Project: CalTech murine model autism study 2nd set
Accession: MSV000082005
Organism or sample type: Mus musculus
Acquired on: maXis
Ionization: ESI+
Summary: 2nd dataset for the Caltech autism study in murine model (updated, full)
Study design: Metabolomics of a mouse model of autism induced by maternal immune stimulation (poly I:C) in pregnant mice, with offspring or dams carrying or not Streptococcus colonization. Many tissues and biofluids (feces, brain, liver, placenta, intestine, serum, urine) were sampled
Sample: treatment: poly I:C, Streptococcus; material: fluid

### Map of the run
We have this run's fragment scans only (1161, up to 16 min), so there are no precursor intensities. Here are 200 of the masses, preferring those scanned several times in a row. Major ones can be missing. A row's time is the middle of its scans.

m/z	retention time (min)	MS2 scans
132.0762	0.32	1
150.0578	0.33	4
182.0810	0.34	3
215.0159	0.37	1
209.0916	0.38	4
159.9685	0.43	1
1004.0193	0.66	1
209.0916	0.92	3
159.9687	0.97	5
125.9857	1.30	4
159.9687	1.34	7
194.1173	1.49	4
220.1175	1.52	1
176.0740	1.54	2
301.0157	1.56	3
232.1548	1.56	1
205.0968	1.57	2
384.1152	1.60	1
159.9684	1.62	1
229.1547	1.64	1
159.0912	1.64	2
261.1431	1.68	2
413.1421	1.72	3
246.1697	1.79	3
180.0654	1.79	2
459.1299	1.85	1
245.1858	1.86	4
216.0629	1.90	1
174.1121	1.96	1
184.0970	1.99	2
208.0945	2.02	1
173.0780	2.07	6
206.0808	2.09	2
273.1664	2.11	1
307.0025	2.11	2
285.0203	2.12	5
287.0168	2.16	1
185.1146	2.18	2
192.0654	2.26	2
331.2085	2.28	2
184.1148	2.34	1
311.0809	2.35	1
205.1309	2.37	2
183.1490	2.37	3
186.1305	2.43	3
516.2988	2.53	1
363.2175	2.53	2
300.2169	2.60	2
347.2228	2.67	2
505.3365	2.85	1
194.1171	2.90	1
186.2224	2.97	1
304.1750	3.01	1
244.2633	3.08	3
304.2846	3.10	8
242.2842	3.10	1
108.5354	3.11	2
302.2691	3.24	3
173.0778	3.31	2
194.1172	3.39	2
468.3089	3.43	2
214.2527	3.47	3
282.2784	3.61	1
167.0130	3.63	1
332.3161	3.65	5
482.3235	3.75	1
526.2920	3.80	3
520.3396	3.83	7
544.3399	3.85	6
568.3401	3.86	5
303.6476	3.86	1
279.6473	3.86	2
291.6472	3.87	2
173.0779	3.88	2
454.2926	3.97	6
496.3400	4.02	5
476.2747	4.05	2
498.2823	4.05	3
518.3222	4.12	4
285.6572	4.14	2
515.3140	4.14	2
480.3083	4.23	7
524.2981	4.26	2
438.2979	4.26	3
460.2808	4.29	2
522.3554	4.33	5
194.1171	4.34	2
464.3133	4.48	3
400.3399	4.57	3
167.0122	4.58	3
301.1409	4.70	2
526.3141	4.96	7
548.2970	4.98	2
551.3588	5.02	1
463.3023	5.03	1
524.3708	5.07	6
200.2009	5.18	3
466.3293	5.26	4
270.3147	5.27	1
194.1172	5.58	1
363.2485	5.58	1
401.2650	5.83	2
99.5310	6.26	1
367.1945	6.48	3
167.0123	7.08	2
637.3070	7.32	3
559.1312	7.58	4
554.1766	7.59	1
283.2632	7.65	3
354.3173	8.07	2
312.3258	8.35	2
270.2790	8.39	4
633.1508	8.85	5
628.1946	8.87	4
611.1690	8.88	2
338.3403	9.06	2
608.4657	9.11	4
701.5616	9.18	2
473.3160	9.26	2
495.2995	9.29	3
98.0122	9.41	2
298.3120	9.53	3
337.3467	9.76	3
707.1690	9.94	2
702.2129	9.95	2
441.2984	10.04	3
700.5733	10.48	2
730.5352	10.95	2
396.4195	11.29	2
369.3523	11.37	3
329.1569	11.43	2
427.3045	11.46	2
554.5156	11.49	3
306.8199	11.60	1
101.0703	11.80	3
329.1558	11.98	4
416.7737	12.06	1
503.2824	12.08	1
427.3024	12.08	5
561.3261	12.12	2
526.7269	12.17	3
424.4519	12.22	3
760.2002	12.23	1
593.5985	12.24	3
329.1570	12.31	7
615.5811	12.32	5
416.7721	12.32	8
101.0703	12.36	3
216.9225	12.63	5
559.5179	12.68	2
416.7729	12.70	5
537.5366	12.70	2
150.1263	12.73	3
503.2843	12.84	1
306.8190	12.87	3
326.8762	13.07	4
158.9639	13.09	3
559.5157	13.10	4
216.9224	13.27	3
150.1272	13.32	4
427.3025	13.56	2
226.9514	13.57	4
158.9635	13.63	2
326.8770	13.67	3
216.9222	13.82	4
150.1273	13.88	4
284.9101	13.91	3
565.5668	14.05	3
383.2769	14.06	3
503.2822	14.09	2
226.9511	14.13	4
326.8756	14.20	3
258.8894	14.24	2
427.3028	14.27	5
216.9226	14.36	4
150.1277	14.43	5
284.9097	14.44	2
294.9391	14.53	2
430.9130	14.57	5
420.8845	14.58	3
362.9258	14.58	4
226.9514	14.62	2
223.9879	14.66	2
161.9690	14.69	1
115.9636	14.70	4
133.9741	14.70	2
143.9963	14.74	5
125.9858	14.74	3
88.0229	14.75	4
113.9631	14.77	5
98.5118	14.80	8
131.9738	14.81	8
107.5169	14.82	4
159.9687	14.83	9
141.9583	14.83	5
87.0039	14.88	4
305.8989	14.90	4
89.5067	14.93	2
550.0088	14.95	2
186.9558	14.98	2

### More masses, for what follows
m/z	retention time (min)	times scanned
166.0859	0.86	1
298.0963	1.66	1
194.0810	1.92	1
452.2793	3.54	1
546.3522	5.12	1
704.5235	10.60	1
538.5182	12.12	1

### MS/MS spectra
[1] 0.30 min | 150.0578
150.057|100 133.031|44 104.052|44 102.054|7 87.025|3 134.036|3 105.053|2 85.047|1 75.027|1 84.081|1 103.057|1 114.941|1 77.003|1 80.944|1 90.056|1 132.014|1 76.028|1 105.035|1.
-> Methionine, CSCCC(N)C(=O)O; C5H11NO2S, [M+H]+. No standard was run. Estimated probability 0.91. Class: Carboxylic acids and derivatives.
Ranked candidates for C5H11NO2S [M+H]+:
  0.91 Methionine, CSCCC(N)C(=O)O
  0.09 other

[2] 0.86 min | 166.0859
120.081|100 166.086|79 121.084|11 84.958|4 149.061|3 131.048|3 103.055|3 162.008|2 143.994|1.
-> Phenylalanine, NC(Cc1ccccc1)C(=O)O; C9H11NO2, [M+H]+. No standard was run. Estimated probability 0.93. Class: Carboxylic acids and derivatives.
Ranked candidates for C9H11NO2 [M+H]+:
  0.93 Phenylalanine, NC(Cc1ccccc1)C(=O)O
  0.07 other

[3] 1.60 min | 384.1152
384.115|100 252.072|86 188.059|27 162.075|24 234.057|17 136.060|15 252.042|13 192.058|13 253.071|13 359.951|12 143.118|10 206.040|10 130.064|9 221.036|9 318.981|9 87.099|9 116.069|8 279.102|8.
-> Mass differences fit C5H8O4 to 252.072. Assigned product ions: 162.075 C6H12NO4+, 136.060 C4H10NO4+. [M+H]+ of C14H17N5O8, probably S-N6-succinyladenosine, O=C(O)CC(Nc1ncnc2c1ncn2C1OC(CO)C(O)C1O)C(=O)O. Estimated probability 0.87.
Ranked candidates for C14H17N5O8 [M+H]+:
  0.87 S-N6-succinyladenosine, O=C(O)CC(Nc1ncnc2c1ncn2C1OC(CO)C(O)C1O)C(=O)O
  0.13 other

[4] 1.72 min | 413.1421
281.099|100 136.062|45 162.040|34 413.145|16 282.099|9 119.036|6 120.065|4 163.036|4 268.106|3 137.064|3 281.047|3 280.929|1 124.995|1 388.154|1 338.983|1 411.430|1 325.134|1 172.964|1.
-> Diagnostic: 136.062 protonated adenine. Level 2: N6-Threonylcarbamoyladenosine | C15H20N6O8 | [M+H]+ | C1(CO)OC(n2cnc3c(NC(=O)NC(C(=O)O)C(C)O)ncnc32)C(O)C1O

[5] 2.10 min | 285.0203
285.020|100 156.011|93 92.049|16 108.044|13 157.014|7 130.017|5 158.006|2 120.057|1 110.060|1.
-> C10H9ClN4O2S, seen as [M+H]+. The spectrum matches Sulfachloropyridazine, Nc1ccc(S(=O)(=O)Nc2ccc(Cl)nn2)cc1 (MSI level 2). The isomer Sulfaclozine (Nc1ccc(S(=O)(=O)Nc2cncc(Cl)n2)cc1) fits about as well.

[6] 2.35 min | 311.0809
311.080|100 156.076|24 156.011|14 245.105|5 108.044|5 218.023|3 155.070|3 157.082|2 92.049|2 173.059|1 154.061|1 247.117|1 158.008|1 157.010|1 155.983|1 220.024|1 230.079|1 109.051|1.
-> [M+H]+ of C12H14N4O4S: Sulfadimethoxine, COc1cc(NS(=O)(=O)c2ccc(N)cc2)nc(OC)n1, or an isomer much like it. Estimated probability 0.99. Class: Benzene and substituted derivatives.
Ranked candidates for C12H14N4O4S [M+H]+:
  0.39 Sulfadimethoxine, COc1cc(NS(=O)(=O)c2ccc(N)cc2)nc(OC)n1
  0.09 sulphamoprine, COc1cc(OC)nc(NS(=O)(=O)c2ccc(N)cc2)n1
  0.05 Sulfadoxine, COc1ncnc(NS(=O)(=O)c2ccc(N)cc2)c1OC
  0.47 other

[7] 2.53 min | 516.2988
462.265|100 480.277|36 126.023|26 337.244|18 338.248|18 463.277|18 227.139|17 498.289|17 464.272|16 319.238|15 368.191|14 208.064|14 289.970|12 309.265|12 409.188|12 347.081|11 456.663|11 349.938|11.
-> Mass differences fit 2 H2O to 480.277, 3 H2O to 462.265. [M+H]+ of C26H45NO7S; a weak lead is Taurocholic acid, CC(CCC(=O)NCCS(=O)(=O)O)C1CCC2C3C(O)CC4CC(O)CCC4(C)C3CC(O)C12C or something close to it. Estimated probability 0.58.

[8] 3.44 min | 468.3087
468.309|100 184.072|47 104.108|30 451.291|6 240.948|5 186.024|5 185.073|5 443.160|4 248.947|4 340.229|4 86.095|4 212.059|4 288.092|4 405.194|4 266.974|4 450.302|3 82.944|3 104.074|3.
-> Fragments: 184.072 C5H15NO4P+, 104.108 C5H14NO+. lysophosphatidylcholine; LPC 14:0; C22H46NO7P; [M+H]+.

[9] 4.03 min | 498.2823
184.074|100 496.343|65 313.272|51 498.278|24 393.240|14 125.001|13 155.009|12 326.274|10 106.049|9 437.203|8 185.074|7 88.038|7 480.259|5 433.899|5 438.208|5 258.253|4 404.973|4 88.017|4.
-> Probably LPS 16:0, C22H44NO9P, as [M+H]+. Estimated probability 0.86.

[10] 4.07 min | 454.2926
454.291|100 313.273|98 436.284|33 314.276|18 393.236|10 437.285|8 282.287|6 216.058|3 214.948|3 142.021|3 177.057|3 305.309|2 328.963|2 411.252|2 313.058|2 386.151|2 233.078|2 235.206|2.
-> Fragments are those of a lysophosphatidylethanolamine. Mass fits LPE 16:0, C21H44NO7P, as [M+H]+. The spectrum gives chain length, not branching or attachment site.

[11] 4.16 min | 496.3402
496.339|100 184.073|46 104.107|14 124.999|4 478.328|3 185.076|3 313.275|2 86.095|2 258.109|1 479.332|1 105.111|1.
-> lysophosphatidylcholine; LPC 16:0; C24H50NO7P; [M+H]+.

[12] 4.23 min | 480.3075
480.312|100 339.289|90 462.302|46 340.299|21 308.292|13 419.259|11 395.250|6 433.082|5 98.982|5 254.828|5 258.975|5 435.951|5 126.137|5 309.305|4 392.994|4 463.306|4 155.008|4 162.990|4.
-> Level 3: LPE 18:1 | C23H46NO7P | [M+H]+.

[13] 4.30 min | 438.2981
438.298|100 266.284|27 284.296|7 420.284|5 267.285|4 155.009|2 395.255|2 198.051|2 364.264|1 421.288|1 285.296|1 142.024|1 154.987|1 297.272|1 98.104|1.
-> [M+H]+ of C21H44NO6P. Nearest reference: LPE O-16:1; the fit is partial.

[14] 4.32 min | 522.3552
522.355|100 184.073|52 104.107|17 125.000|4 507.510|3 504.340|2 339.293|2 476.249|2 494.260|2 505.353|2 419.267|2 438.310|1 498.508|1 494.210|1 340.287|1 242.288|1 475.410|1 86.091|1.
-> Assigned ions: 504.340 C26H51NO6P+, 184.073 C5H15NO4P+, 125.000 C2H6O4P+, 104.107 C5H14NO+. Level 3: LPC 18:1 | C26H52NO7P | [M+H]+.

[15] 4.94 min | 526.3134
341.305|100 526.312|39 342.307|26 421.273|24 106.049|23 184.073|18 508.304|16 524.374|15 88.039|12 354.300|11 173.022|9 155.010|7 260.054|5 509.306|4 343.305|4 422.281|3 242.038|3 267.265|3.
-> [M+H]+ of LPS 18:0, C24H48NO9P. Estimated probability 0.95.

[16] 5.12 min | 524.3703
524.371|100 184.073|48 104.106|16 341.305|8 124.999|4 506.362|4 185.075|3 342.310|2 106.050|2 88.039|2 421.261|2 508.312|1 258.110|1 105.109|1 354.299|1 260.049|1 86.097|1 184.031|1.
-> [M+H]+ of LPC 18:0, C26H54NO7P (rule-based lipid annotation).

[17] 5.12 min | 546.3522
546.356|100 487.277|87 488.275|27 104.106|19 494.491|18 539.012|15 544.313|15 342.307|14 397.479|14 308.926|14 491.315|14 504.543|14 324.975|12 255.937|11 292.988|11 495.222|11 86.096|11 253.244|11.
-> Elutes with scan 16, and together they fit one molecule, C26H54NO7P, as [M+H]+ there and [M+Na]+ here. Mass differences fit C3H9N to 487.277. A weak lead: LPC 18:0 or its isomer PC O-18:0, C26H54NO7P, [M+Na]+.

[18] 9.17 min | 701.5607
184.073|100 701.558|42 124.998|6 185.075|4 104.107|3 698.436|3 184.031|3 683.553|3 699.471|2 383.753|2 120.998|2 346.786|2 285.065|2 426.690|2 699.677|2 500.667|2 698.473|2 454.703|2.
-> Peaks explained: 184.073 C5H15NO4P+, 124.998 C4HN2O3+. SM 34:2;O2, C39H77N2O6P, [M+H]+; sphingomyelin by its class-specific fragments.

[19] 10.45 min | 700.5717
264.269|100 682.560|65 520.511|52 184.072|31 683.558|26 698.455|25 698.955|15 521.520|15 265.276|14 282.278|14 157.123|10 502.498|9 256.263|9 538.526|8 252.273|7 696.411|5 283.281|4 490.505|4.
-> HexCer 18:1;O2/16:0, C40H77NO8, [M+H]+; hexosylceramide by its class-specific fragments. Double-bond positions are not determined.

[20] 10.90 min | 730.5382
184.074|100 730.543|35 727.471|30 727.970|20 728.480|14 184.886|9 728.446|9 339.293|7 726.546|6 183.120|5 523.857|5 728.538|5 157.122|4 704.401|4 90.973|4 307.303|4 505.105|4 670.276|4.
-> Lipid: PC 32:2 (C40H76NO8P, [M+H]+). Only the total of carbons and double bonds is known.

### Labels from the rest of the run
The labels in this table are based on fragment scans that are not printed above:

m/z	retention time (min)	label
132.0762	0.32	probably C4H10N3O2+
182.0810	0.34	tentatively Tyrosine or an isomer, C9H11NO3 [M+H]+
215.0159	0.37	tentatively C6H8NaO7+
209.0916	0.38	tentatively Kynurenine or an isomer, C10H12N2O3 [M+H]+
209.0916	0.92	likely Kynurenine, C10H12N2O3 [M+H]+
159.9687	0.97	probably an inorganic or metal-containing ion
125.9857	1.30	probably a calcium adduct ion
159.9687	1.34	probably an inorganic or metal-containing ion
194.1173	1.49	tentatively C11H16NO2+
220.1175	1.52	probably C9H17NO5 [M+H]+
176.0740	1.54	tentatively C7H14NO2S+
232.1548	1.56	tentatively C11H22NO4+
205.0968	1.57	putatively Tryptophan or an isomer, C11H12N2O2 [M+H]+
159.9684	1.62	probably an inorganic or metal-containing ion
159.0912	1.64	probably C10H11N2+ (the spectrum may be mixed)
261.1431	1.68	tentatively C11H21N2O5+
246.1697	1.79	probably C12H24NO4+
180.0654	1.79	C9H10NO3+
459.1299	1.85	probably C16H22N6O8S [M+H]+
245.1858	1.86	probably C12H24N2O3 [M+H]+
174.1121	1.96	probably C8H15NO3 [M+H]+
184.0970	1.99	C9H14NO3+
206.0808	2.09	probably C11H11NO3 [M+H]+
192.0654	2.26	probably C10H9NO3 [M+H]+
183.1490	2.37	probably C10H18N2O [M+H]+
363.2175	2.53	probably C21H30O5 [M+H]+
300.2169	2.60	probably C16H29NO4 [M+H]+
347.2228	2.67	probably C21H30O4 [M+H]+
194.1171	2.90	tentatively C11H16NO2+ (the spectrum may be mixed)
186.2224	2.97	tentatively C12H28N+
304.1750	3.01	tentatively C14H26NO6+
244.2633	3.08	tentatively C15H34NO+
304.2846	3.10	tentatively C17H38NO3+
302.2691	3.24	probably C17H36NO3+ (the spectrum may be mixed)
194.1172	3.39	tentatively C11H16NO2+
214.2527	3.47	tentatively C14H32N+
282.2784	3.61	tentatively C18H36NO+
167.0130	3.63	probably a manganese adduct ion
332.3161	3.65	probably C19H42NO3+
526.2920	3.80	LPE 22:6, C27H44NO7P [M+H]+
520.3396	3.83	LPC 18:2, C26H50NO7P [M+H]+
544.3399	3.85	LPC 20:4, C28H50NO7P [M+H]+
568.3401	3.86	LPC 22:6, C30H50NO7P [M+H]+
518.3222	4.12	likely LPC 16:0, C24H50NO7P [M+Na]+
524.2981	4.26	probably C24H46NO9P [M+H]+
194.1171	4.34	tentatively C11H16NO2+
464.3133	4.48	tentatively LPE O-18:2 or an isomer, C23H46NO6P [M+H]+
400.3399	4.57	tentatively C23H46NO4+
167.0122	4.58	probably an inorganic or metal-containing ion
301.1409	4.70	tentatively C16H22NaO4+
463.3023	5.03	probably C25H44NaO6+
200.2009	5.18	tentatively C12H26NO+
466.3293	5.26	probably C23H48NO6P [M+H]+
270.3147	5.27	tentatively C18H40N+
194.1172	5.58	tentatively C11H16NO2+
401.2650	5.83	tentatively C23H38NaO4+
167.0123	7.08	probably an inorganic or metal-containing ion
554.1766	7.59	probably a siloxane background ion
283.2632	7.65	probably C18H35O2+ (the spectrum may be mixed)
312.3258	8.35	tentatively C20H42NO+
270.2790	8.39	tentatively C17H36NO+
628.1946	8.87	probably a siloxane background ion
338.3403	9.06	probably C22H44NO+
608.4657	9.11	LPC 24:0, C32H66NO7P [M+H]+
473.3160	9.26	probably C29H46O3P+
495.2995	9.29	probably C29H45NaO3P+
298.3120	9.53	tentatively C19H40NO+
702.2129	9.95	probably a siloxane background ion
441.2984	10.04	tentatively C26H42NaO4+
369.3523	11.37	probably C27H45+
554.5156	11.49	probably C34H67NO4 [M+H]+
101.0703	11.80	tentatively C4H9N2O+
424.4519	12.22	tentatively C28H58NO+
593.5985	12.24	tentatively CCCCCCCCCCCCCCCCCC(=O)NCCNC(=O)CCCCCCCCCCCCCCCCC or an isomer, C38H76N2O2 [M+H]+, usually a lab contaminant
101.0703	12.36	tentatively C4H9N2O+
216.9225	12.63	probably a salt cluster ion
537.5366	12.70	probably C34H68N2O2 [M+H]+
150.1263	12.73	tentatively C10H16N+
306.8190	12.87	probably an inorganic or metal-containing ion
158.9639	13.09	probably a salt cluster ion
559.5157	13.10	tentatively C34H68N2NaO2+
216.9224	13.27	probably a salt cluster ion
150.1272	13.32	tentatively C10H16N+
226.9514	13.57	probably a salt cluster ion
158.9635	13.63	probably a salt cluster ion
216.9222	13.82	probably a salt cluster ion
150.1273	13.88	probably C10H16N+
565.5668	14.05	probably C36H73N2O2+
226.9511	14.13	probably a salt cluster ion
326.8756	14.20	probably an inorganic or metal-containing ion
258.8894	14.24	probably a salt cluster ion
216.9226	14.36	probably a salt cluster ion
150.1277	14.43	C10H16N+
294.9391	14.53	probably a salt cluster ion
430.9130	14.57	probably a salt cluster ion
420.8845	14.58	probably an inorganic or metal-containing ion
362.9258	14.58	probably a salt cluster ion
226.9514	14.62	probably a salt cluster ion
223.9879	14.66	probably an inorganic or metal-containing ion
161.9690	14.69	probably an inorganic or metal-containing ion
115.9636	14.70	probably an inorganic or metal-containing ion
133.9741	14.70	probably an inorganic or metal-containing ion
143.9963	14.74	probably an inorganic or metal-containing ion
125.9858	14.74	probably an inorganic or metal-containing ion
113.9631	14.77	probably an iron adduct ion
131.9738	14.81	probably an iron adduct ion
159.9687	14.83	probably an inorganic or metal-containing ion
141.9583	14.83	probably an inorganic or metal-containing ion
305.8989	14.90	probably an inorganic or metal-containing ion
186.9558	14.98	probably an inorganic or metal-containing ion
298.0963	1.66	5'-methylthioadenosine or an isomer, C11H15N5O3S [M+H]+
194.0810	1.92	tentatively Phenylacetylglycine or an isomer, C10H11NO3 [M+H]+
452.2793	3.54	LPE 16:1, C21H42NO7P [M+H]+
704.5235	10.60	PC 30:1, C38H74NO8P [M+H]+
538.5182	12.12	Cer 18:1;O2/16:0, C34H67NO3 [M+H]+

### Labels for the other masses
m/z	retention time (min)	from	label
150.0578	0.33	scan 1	Methionine, C5H11NO2S [M+H]+
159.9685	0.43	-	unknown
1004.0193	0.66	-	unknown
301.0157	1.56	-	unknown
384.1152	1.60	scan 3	likely S-N6-succinyladenosine, C14H17N5O8 [M+H]+
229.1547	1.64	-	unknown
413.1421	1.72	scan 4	putatively N6-Threonylcarbamoyladenosine, C15H20N6O8 [M+H]+
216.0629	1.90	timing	probably [M+Na]+ of the molecule that gives 194.0810 (tentatively Phenylacetylglycine or an isomer)
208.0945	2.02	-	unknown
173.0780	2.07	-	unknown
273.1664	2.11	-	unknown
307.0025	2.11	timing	probably [M+Na]+ of the molecule that gives 285.0203 (putatively Sulfachloropyridazine or an isomer), often an added standard
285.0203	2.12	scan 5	putatively Sulfachloropyridazine or an isomer, C10H9ClN4O2S [M+H]+, often an added standard
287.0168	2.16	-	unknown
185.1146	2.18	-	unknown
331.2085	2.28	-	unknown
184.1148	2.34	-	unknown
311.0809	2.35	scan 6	Sulfadimethoxine or an isomer, C12H14N4O4S [M+H]+, often an added standard
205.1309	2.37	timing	probably [M+Na]+ of the molecule that gives 183.1490 (C10H18N2O)
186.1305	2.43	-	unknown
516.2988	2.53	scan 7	tentatively Taurocholic acid or an isomer, C26H45NO7S [M+H]+
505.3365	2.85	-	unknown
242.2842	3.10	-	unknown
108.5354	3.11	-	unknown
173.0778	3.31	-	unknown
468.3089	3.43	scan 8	LPC 14:0, C22H46NO7P [M+H]+
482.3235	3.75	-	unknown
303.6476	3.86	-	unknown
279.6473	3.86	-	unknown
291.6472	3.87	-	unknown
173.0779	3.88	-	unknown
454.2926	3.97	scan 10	LPE 16:0, C21H44NO7P [M+H]+
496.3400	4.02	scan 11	LPC 16:0, C24H50NO7P [M+H]+
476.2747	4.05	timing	probably [M+Na]+ of the molecule that gives 454.2926 (LPE 16:0)
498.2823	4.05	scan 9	likely LPS 16:0, C22H44NO9P [M+H]+
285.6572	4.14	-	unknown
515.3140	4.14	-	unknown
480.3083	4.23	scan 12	LPE 18:1, C23H46NO7P [M+H]+
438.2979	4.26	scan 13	tentatively LPE O-16:1 or an isomer, C21H44NO6P [M+H]+
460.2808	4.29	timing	probably [M+Na]+ of the molecule that gives 438.2979 (tentatively LPE O-16:1 or an isomer)
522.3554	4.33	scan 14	LPC 18:1, C26H52NO7P [M+H]+
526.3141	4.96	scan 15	LPS 18:0, C24H48NO9P [M+H]+
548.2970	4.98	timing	probably [M+Na]+ of the molecule that gives 526.3141 (LPS 18:0)
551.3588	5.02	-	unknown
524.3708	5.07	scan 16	LPC 18:0, C26H54NO7P [M+H]+
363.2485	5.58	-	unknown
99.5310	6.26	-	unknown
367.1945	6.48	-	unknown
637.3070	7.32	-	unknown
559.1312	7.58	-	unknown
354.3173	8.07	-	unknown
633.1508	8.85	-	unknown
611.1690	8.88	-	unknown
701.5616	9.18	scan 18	SM 34:2;O2, C39H77N2O6P [M+H]+
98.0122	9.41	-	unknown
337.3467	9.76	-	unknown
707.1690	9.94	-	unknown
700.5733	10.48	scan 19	HexCer 18:1;O2/16:0, C40H77NO8 [M+H]+
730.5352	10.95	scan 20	PC 32:2, C40H76NO8P [M+H]+
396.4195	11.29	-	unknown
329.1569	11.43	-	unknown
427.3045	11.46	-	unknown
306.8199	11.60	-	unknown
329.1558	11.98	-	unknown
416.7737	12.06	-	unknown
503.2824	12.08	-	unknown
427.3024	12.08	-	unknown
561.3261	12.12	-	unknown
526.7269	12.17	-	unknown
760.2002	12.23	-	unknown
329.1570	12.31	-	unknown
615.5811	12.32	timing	probably [M+Na]+ of the molecule that gives 593.5985 (C38H76N2O2), usually a lab contaminant
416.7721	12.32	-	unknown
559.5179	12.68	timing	probably [M+Na]+ of the molecule that gives 537.5366 (C34H68N2O2)
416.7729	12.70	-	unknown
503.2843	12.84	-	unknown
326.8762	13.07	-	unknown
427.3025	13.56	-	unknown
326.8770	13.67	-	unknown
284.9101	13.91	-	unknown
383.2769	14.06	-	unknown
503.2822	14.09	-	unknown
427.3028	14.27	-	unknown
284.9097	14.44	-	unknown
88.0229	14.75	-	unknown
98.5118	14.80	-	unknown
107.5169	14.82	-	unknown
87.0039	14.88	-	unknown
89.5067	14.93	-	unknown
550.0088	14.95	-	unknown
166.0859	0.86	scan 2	Phenylalanine, C9H11NO2 [M+H]+
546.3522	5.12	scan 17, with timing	probably [M+Na]+ of the molecule that gives 524.3708 (LPC 18:0)

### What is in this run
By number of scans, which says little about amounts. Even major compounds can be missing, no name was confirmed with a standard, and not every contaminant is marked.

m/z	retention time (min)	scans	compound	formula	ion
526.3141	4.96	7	LPS 18:0	C24H48NO9P	[M+H]+
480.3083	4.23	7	LPE 18:1	C23H46NO7P	[M+H]+
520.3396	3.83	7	LPC 18:2	C26H50NO7P	[M+H]+
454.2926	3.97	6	LPE 16:0	C21H44NO7P	[M+H]+
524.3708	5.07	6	LPC 18:0	C26H54NO7P	[M+H]+
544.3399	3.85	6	LPC 20:4	C28H50NO7P	[M+H]+
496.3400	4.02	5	LPC 16:0	C24H50NO7P	[M+H]+
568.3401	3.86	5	LPC 22:6	C30H50NO7P	[M+H]+
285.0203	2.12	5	putatively Sulfachloropyridazine or an isomer, often an added standard	C10H9ClN4O2S	[M+H]+
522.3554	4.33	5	LPC 18:1	C26H52NO7P	[M+H]+
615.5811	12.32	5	tentatively CCCCCCCCCCCCCCCCCC(=O)NCCNC(=O)CCCCCCCCCCCCCCCCC or an isomer, usually a lab contaminant	C38H76N2O2	probably [M+Na]+
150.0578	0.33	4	Methionine	C5H11NO2S	[M+H]+
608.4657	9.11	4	LPC 24:0	C32H66NO7P	[M+H]+
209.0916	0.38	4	tentatively Kynurenine or an isomer	C10H12N2O3	[M+H]+
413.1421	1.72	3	putatively N6-Threonylcarbamoyladenosine	C15H20N6O8	[M+H]+
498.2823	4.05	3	likely LPS 16:0	C22H44NO9P	[M+H]+
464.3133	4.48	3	tentatively LPE O-18:2 or an isomer	C23H46NO6P	[M+H]+
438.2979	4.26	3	tentatively LPE O-16:1 or an isomer	C21H44NO6P	[M+H]+
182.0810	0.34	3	tentatively Tyrosine or an isomer	C9H11NO3	[M+H]+
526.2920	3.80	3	LPE 22:6	C27H44NO7P	[M+H]+
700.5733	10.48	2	HexCer 18:1;O2/16:0	C40H77NO8	[M+H]+
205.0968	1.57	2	putatively Tryptophan or an isomer	C11H12N2O2	[M+H]+
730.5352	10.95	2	PC 32:2	C40H76NO8P	[M+H]+
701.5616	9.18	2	SM 34:2;O2	C39H77N2O6P	[M+H]+
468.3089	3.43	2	LPC 14:0	C22H46NO7P	[M+H]+
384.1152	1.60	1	likely S-N6-succinyladenosine	C14H17N5O8	[M+H]+
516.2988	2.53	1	tentatively Taurocholic acid or an isomer	C26H45NO7S	[M+H]+
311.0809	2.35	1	Sulfadimethoxine or an isomer, often an added standard	C12H14N4O4S	[M+H]+
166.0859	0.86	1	Phenylalanine	C9H11NO2	[M+H]+
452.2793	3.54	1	LPE 16:1	C21H42NO7P	[M+H]+
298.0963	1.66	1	5'-methylthioadenosine or an isomer	C11H15N5O3S	[M+H]+
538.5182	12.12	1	Cer 18:1;O2/16:0	C34H67NO3	[M+H]+
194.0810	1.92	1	tentatively Phenylacetylglycine or an isomer	C10H11NO3	[M+H]+
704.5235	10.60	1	PC 30:1	C38H74NO8P	[M+H]+